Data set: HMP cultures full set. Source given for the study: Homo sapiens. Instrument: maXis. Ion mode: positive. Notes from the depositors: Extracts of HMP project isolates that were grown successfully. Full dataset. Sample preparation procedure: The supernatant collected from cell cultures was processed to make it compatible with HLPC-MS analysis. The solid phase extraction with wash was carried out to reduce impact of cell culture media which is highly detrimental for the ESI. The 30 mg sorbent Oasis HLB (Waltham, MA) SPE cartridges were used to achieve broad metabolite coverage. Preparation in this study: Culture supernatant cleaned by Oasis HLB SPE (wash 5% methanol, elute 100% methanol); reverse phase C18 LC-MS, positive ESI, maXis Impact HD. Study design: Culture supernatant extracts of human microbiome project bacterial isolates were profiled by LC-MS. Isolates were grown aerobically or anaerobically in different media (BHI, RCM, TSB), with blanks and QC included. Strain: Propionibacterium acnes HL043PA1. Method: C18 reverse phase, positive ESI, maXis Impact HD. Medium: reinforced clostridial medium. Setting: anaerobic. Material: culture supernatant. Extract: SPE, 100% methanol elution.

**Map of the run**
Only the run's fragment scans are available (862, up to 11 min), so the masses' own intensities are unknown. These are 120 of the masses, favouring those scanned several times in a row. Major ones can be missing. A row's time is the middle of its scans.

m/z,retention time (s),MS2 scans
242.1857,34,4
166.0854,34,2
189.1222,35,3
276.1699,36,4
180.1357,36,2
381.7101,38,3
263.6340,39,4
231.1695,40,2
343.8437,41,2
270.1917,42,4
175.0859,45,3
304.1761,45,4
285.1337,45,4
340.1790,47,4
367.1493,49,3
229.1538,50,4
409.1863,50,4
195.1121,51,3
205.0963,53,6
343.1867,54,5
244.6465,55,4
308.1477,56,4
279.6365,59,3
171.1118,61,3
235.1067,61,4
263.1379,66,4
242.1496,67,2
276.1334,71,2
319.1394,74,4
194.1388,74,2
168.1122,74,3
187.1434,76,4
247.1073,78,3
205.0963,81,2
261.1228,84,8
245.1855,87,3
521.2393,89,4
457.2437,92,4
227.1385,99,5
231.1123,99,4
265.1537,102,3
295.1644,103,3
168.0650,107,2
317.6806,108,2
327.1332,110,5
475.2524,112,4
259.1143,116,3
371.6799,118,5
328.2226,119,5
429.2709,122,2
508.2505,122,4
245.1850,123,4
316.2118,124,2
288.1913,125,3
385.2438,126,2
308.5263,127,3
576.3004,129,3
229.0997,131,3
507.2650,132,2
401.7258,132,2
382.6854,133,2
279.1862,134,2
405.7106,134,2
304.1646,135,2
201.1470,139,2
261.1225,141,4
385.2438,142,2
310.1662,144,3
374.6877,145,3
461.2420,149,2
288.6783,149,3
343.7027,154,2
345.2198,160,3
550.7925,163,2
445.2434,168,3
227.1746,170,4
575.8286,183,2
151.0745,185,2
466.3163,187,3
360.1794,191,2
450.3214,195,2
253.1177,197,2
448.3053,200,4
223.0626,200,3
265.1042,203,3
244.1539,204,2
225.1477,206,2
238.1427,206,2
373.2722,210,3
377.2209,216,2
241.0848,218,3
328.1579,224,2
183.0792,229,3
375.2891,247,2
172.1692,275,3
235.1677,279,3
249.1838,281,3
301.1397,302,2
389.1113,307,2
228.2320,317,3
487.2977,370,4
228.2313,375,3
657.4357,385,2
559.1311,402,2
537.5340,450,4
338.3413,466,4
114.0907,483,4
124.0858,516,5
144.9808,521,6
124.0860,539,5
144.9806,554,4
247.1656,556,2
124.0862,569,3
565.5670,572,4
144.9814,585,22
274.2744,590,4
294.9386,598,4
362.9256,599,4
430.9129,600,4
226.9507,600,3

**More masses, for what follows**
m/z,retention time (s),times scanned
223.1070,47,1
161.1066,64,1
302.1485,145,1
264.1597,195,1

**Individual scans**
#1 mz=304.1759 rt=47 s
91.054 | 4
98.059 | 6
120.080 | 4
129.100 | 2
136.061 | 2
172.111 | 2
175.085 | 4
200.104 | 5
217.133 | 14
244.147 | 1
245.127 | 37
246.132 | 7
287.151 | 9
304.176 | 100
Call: Fragment formulas: 287.151 C15H19N4O2+, 245.127 C14H17N2O2+, 217.133 C13H17N2O+. [M+H]+ of C15H21N5O2; probably N=C(N)NCCCC1NC(=O)C(Cc2ccccc2)NC1=O or a near isomer. Confidence 0.75.

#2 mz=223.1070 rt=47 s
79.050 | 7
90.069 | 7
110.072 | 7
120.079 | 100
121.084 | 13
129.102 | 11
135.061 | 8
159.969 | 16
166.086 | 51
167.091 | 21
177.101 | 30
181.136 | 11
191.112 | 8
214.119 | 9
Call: Assigned product ions: 177.101 C10H13N2O+, 166.086 C9H12NO2+, 120.079 C8H10N+. Tentatively Glycyl-phenylalanine, NCC(=O)NC(Cc1ccccc1)C(=O)O or a related isomer (C11H14N2O3, [M+H]+). Confidence 0.58.

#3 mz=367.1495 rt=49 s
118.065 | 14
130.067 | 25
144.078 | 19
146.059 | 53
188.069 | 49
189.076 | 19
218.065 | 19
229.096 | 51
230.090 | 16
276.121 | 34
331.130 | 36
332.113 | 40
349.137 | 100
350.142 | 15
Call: Peaks explained: 349.137 C17H21N2O6+, 229.096 C13H13N2O2+, 146.059 C9H8NO+. [M+H]+ of C17H22N2O7; probably 1-beta-D-Glucopyranosyl-L-tryptophan, NC(Cc1cn(C2OC(CO)C(O)C(O)C2O)c2ccccc12)C(=O)O or a near isomer. Confidence 0.72.
Ranked candidates for C17H22N2O7 [M+H]+:
  0.10 1-beta-D-Glucopyranosyl-L-tryptophan, NC(Cc1cn(C2OC(CO)C(O)C(O)C2O)c2ccccc12)C(=O)O
  0.10 Tryptophan 2-C-mannoside, NC(Cc1c(C2OC(CO)C(O)C(O)C2O)[nH]c2ccccc12)C(=O)O
  0.80 not listed

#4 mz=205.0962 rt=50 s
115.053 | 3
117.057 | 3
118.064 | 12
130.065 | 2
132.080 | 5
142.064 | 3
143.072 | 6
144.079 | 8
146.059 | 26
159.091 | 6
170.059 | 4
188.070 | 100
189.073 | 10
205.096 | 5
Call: The precursor loses H3N (ammonia) to 188.070, CH2O2 (formic acid (or H2O + CO)) to 159.091. Diagnostic: 159.091 tryptophan immonium. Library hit: Tryptophan; C11H12N2O2; [M+H]+; NC(Cc1c[nH]c2ccccc12)C(=O)O. The isomer O=C(O)CNCc1c[nH]c2ccccc12 fits about as well.

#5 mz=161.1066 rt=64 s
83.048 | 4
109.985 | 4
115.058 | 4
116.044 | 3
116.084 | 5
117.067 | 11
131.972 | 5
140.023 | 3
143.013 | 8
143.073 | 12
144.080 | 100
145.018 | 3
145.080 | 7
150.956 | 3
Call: [M+H]+ of C10H12N2; best candidate, uncertain: Tryptamine, NCCc1c[nH]c2ccccc12. A better scan would help confirm this. Confidence 0.63.
Ranked candidates for C10H12N2 [M+H]+:
  0.63 Tryptamine, NCCc1c[nH]c2ccccc12
  0.37 not listed

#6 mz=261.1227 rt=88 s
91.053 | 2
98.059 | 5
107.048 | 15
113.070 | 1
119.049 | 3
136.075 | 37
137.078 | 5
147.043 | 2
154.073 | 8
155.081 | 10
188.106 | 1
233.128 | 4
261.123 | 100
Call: Neutral losses: CO (carbon monoxide) to 233.128. Characteristic ions: 136.075 tyrosine immonium, 107.048 hydroxybenzyl. Tentative: cyclo(tyrosyl-prolyl) (C14H16N2O3, [M+H]+), c1cc(O)ccc1CC1N=C(O)C2CCCN2C1=O, or a close isomer.

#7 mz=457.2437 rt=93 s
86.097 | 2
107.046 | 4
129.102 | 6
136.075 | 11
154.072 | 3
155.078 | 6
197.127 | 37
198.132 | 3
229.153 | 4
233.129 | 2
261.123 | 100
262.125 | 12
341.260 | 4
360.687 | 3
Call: Assigned product ions: 261.123 C14H17N2O3+, 197.127 C10H17N2O2+, 136.075 C8H10NO+. Tentatively Mabetailiamide, CC(C)C1NC(=O)C2CCCN2C(=O)C(Cc2ccc(O)cc2)NC(=O)C2CCCN2C1=O or a related isomer (C24H32N4O5, [M+H]+). Confidence 0.59. Likely class: Carboxylic acids and derivatives.

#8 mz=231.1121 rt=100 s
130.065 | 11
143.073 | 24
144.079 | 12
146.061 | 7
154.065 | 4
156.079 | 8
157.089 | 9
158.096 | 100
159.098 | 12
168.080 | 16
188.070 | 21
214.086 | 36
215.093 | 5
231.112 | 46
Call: Losses: H3N (ammonia) to 214.086, C2H5NO2 (glycine) to 156.079. Diagnostic: 130.065 indolylmethyl (quinolinium). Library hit: Tetrahydroharman-3-carboxylic acid; C13H14N2O2; [M+H]+; c12ccccc1[nH]c1c2CC(C(=O)O)NC1C.

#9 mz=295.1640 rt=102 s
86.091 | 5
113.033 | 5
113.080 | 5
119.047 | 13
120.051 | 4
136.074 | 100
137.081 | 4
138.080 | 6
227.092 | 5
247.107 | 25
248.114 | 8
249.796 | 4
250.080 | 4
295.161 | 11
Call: Assigned ions: 247.107 C13H15N2O3+, 136.074 C8H10NO+. [M+H]+ of C15H22N2O4; probably H-Tyr-Leu-OH, CC(C)CC(NC(=O)C(N)Cc1ccc(O)cc1)C(=O)O or a near isomer. Confidence 0.82.

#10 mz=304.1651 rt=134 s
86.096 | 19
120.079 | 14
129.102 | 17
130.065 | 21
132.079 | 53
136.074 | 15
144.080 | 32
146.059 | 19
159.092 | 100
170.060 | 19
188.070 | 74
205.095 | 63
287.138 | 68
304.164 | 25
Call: Assigned ions: 287.138 C16H19N2O3+, 188.070 C11H10NO2+, 159.092 C10H11N2+. Tentatively tryptophylvaline, CC(C)C(NC(=O)C(N)Cc1c[nH]c2ccccc12)C(=O)O or a related isomer (C16H21N3O3, [M+H]+). Confidence 0.55. Likely class: Carboxylic acids and derivatives.

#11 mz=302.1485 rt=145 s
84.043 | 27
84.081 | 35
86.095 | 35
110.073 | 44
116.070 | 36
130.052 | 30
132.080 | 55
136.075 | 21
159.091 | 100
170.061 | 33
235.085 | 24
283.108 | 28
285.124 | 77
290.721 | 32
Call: [M+H]+ of C16H19N3O3; probably trp-pro, NC(Cc1c[nH]c2ccccc12)C(=O)N1CCCC1C(=O)O or a near isomer. Confidence 0.70.
Ranked candidates for C16H19N3O3 [M+H]+:
  0.43 trp-pro, NC(Cc1c[nH]c2ccccc12)C(=O)N1CCCC1C(=O)O
  0.15 NC(Cc1cc2ccccc2[nH]1)C(=O)N1CCCC1C(=O)O
  0.42 not listed

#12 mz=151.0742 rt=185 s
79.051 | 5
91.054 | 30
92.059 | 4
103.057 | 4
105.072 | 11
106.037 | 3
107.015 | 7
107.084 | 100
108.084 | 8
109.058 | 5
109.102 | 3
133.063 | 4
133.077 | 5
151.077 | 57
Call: Assigned product ions: 107.084 C8H11+, 91.054 C7H7+. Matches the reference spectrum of Hydrocinnamic acid. Formula C9H10O2, ion [M+H]+, structure O=C(O)CCc1ccccc1. The isomer 3,4-Dimethylbenzoic acid (Cc1ccc(C(=O)O)cc1C) fits about as well.

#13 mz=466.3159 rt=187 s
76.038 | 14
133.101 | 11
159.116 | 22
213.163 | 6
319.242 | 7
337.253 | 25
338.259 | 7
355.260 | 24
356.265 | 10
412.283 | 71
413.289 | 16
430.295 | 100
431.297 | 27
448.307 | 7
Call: Losses: H4O2 (two waters) to 430.295. Formula C26H43NO6, ion [M+H]+. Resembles glycohyocholic acid (CC(CCC(=O)NCC(=O)O)C1CCC2C3C(O)C(O)C4CC(O)CCC4(C)C3CCC12C) but not peak for peak; possibly an isomer.

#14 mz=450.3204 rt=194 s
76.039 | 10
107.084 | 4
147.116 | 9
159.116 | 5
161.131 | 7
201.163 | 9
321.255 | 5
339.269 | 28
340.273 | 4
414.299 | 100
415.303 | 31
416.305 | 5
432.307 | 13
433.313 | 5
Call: Fragments: 432.307 C26H42NO4+, 414.299 C26H40NO3+, 339.269 C24H35O+, 76.039 C2H6NO2+. [M+H]+ of C26H43NO5: Glycoursodeoxycholic acid, CC(CCC(=O)NCC(=O)O)C1CCC2C3C(O)CC4CC(O)CCC4(C)C3CCC12C, or an isomer much like it. Confidence 0.97.

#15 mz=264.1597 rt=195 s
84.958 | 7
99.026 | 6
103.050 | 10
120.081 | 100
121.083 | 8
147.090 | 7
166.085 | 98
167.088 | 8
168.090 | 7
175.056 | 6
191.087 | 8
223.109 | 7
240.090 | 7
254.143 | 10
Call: Tentatively Phe-C6:0, CCCCCC(=O)NC(Cc1ccccc1)C(=O)O or a related isomer (C15H21NO3, [M+H]+). A better scan would help confirm this. Confidence 0.54.
Ranked candidates for C15H21NO3 [M+H]+:
  0.18 Phe-C6:0, CCCCCC(=O)NC(Cc1ccccc1)C(=O)O
  0.09 2-(4-methylpentanoylamino)-3-phenylpropanoic acid, CC(C)CCC(=O)NC(Cc1ccccc1)C(=O)O
  0.73 not listed

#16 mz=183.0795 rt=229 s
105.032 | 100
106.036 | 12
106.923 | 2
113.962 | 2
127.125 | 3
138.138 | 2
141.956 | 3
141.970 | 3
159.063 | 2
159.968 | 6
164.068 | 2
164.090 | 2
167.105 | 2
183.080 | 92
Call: Likely Benzophenone, O=C(c1ccccc1)c1ccccc1 (C13H10O, [M+H]+). Confidence 0.89.
Ranked candidates for C13H10O [M+H]+:
  0.89 Benzophenone, O=C(c1ccccc1)c1ccccc1
  0.11 not listed

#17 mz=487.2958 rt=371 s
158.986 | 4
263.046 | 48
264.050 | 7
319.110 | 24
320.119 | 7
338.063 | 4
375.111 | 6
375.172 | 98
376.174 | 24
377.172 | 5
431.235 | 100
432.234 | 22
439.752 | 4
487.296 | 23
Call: Peaks explained: 431.235 C25H36O4P+, 375.172 C21H28O4P+, 263.046 C13H12O4P+. [M+H]+ of C29H43O4P; best candidate, uncertain: CC(C)(C)c1cc2c(c(C(C)(C)C)c1)OP(=O)(O)Oc1c(cc(C(C)(C)C)cc1C(C)(C)C)C2. Confidence 0.55.
Ranked candidates for C29H43O4P [M+H]+:
  0.55 CC(C)(C)c1cc2c(c(C(C)(C)C)c1)OP(=O)(O)Oc1c(cc(C(C)(C)C)cc1C(C)(C)C)C2
  0.03 COP1(=O)Oc2c(cc(C(C)(C)C)cc2C(C)(C)C)-c2cc(C(C)(C)C)cc(C(C)(C)C)c2O1
  0.03 CC(C)(C)c1cc(C(C)(C)C)c2cc1Cc1cc(c(C(C)(C)C)cc1C(C)(C)C)OP(=O)(O)O2
  0.39 not listed

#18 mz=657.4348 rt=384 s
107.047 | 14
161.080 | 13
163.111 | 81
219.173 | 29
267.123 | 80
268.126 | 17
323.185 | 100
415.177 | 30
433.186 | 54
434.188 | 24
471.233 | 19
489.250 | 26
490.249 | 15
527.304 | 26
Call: Peaks explained: 433.186 C23H29O8+, 415.177 C23H27O7+, 323.185 C18H27O5+, 267.123 C14H19O5+, 219.173 C15H23O+, 163.111 C11H15O+. [M+H]+ of C39H60O8; best candidate, uncertain: CC(C)(C)c1cc(CCC(=O)OCC(CO)(CO)COC(=O)CCc2cc(C(C)(C)C)c(O)c(C(C)(C)C)c2)cc(C(C)(C)C)c1O. Confidence 0.62.
Ranked candidates for C39H60O8 [M+H]+:
  0.62 CC(C)(C)c1cc(CCC(=O)OCC(CO)(CO)COC(=O)CCc2cc(C(C)(C)C)c(O)c(C(C)(C)C)c2)cc(C(C)(C)C)c1O
  0.07 CC(C)(C)c1cc(CCC(=O)OCC(C)(COC(=O)CCc2cc(C(C)(C)C)c(O)c(C(C)(C)C)c2)C(O)O)cc(C(C)(C)C)c1O
  0.31 not listed

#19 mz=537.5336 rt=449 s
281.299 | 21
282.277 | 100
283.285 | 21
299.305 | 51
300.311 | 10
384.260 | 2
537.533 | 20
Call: Assigned ions: 299.305 C18H39N2O+, 282.277 C18H36NO+. Tentatively N-[2-(hexadecanoylamino)ethyl]hexadecanamide, CCCCCCCCCCCCCCCC(=O)NCCNC(=O)CCCCCCCCCCCCCCC or a related isomer (C34H68N2O2, [M+H]+). Confidence 0.68. Likely class: Fatty Acyls.

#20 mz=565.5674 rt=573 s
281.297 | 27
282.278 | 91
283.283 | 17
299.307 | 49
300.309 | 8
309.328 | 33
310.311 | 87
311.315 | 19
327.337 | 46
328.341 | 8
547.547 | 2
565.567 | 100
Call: Assigned ions: 327.337 C20H43N2O+, 310.311 C20H40NO+, 299.307 C18H39N2O+, 282.278 C18H36NO+. [M+H]+ of C36H72N2O2; probably N-[2-(hexadecanoylamino)ethyl]octadecanamide, CCCCCCCCCCCCCCCCCC(=O)NCCNC(=O)CCCCCCCCCCCCCCC or a near isomer. Confidence 0.73.

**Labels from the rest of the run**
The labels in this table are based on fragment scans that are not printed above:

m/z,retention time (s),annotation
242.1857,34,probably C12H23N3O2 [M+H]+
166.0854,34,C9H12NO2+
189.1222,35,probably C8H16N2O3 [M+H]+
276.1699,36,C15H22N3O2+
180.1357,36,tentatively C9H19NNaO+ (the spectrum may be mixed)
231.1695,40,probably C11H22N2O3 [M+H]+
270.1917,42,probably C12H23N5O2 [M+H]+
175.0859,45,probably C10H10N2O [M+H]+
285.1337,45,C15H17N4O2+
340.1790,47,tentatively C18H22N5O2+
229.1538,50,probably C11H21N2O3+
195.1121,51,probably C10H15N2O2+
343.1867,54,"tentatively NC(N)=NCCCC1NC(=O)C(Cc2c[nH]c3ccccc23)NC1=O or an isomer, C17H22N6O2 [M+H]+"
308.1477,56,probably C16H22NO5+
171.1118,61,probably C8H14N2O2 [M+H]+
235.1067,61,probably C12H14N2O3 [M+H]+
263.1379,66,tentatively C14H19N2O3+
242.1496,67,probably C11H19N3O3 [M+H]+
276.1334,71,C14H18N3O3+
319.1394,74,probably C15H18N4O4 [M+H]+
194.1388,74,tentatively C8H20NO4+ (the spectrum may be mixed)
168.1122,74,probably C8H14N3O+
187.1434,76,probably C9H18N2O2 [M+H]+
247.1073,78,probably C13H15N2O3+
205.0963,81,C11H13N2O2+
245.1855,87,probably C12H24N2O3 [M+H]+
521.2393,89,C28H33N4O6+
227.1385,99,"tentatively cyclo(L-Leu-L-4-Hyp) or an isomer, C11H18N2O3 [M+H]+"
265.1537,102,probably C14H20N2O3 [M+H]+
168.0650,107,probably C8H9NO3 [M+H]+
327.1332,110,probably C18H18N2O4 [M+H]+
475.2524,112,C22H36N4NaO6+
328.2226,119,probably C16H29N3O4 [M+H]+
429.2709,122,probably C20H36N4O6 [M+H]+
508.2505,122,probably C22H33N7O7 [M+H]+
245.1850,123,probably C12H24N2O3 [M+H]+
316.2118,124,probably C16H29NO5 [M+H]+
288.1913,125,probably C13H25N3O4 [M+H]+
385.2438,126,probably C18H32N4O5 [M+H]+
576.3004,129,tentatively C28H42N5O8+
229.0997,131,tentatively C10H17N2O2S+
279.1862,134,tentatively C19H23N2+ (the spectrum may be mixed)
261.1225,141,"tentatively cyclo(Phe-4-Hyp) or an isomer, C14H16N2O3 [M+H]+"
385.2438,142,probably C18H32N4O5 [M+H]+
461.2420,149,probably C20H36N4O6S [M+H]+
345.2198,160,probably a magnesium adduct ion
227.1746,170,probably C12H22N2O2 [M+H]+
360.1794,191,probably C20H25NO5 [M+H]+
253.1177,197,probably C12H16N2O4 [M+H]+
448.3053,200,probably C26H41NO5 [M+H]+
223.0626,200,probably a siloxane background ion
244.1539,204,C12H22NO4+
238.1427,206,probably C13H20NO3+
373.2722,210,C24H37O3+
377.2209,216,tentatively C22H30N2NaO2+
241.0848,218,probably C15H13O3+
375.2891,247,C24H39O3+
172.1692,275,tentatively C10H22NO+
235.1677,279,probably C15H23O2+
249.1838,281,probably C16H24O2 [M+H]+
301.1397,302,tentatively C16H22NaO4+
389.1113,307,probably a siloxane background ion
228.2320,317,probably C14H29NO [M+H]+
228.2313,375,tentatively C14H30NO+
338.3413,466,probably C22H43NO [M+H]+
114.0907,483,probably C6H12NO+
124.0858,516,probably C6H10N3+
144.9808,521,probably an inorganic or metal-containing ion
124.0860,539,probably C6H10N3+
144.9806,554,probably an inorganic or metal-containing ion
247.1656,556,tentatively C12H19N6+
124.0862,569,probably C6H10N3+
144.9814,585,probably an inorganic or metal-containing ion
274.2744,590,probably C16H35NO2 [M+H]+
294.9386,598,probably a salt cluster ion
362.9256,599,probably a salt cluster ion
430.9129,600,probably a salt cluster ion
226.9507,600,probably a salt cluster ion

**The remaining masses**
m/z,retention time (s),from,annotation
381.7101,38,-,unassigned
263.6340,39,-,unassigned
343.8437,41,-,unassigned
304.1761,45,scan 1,"likely N=C(N)NCCCC1NC(=O)C(Cc2ccccc2)NC1=O or an isomer, C15H21N5O2 [M+H]+"
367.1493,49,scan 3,"likely 1-beta-D-Glucopyranosyl-L-tryptophan or an isomer, C17H22N2O7 [M+H]+"
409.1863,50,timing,probably [2M+H]+ of the molecule that gives 205.0963 (putatively Tryptophan or an isomer)
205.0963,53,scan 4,"putatively Tryptophan or an isomer, C11H12N2O2 [M+H]+"
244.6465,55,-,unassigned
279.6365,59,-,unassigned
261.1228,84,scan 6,"tentatively cyclo(tyrosyl-prolyl) or an isomer, C14H16N2O3 [M+H]+"
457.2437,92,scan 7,"tentatively Mabetailiamide or an isomer, C24H32N4O5 [M+H]+"
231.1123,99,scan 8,"putatively Tetrahydroharman-3-carboxylic acid, C13H14N2O2 [M+H]+"
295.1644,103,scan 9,"likely H-Tyr-Leu-OH or an isomer, C15H22N2O4 [M+H]+"
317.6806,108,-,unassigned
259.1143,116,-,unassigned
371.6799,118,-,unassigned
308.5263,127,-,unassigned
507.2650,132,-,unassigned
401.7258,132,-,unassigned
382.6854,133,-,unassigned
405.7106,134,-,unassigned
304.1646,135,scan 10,"tentatively tryptophylvaline or an isomer, C16H21N3O3 [M+H]+"
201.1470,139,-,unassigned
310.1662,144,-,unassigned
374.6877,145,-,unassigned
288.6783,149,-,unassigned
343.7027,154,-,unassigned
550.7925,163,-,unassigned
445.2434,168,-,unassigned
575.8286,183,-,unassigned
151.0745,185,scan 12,"putatively Hydrocinnamic acid or an isomer, C9H10O2 [M+H]+"
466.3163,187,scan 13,"tentatively glycohyocholic acid or an isomer, C26H43NO6 [M+H]+"
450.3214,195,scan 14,"Glycoursodeoxycholic acid or an isomer, C26H43NO5 [M+H]+"
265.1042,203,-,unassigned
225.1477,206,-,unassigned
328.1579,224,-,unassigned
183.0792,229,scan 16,"likely Benzophenone, C13H10O [M+H]+, usually a lab contaminant"
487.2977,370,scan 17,"tentatively CC(C)(C)c1cc2c(c(C(C)(C)C)c1)OP(=O)(O)Oc1c(cc(C(C)(C)C)cc1C(C)(C)C)C2, C29H43O4P [M+H]+, usually a lab contaminant"
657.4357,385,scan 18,"tentatively CC(C)(C)c1cc(CCC(=O)OCC(CO)(CO)COC(=O)CCc2cc(C(C)(C)C)c(O)c(C(C)(C)C)c2)cc(C(C)(C)C)c1O, C39H60O8 [M+H]+, usually a lab contaminant"
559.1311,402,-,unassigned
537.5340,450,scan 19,"tentatively N-[2-(hexadecanoylamino)ethyl]hexadecanamide or an isomer, C34H68N2O2 [M+H]+, usually a lab contaminant"
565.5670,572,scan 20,"likely N-[2-(hexadecanoylamino)ethyl]octadecanamide or an isomer, C36H72N2O2 [M+H]+, usually a lab contaminant"
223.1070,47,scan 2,"tentatively Glycyl-phenylalanine or an isomer, C11H14N2O3 [M+H]+"
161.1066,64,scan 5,"tentatively Tryptamine, C10H12N2 [M+H]+"
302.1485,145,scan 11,"likely trp-pro or an isomer, C16H19N3O3 [M+H]+"
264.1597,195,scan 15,"tentatively Phe-C6:0 or an isomer, C15H21NO3 [M+H]+"

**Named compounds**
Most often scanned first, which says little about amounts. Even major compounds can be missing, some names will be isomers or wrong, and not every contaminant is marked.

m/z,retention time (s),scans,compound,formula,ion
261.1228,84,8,tentatively cyclo(tyrosyl-prolyl) or an isomer,C14H16N2O3,[M+H]+
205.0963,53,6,putatively Tryptophan or an isomer,C11H12N2O2,[M+H]+
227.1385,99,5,tentatively cyclo(L-Leu-L-4-Hyp) or an isomer,C11H18N2O3,[M+H]+
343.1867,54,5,tentatively NC(N)=NCCCC1NC(=O)C(Cc2c[nH]c3ccccc23)NC1=O or an isomer,C17H22N6O2,[M+H]+
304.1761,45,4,likely N=C(N)NCCCC1NC(=O)C(Cc2ccccc2)NC1=O or an isomer,C15H21N5O2,[M+H]+
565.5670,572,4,"likely N-[2-(hexadecanoylamino)ethyl]octadecanamide or an isomer, usually a lab contaminant",C36H72N2O2,[M+H]+
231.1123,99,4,putatively Tetrahydroharman-3-carboxylic acid,C13H14N2O2,[M+H]+
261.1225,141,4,tentatively cyclo(Phe-4-Hyp) or an isomer,C14H16N2O3,[M+H]+
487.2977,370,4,"tentatively CC(C)(C)c1cc2c(c(C(C)(C)C)c1)OP(=O)(O)Oc1c(cc(C(C)(C)C)cc1C(C)(C)C)C2, usually a lab contaminant",C29H43O4P,[M+H]+
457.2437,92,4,tentatively Mabetailiamide or an isomer,C24H32N4O5,[M+H]+
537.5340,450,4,"tentatively N-[2-(hexadecanoylamino)ethyl]hexadecanamide or an isomer, usually a lab contaminant",C34H68N2O2,[M+H]+
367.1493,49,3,likely 1-beta-D-Glucopyranosyl-L-tryptophan or an isomer,C17H22N2O7,[M+H]+
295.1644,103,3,likely H-Tyr-Leu-OH or an isomer,C15H22N2O4,[M+H]+
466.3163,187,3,tentatively glycohyocholic acid or an isomer,C26H43NO6,[M+H]+
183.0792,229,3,"likely Benzophenone, usually a lab contaminant",C13H10O,[M+H]+
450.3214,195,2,Glycoursodeoxycholic acid or an isomer,C26H43NO5,[M+H]+
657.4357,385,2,"tentatively CC(C)(C)c1cc(CCC(=O)OCC(CO)(CO)COC(=O)CCc2cc(C(C)(C)C)c(O)c(C(C)(C)C)c2)cc(C(C)(C)C)c1O, usually a lab contaminant",C39H60O8,[M+H]+
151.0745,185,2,putatively Hydrocinnamic acid or an isomer,C9H10O2,[M+H]+
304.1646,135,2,tentatively tryptophylvaline or an isomer,C16H21N3O3,[M+H]+
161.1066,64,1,tentatively Tryptamine,C10H12N2,[M+H]+
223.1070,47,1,tentatively Glycyl-phenylalanine or an isomer,C11H14N2O3,[M+H]+
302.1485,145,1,likely trp-pro or an isomer,C16H19N3O3,[M+H]+
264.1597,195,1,tentatively Phe-C6:0 or an isomer,C15H21NO3,[M+H]+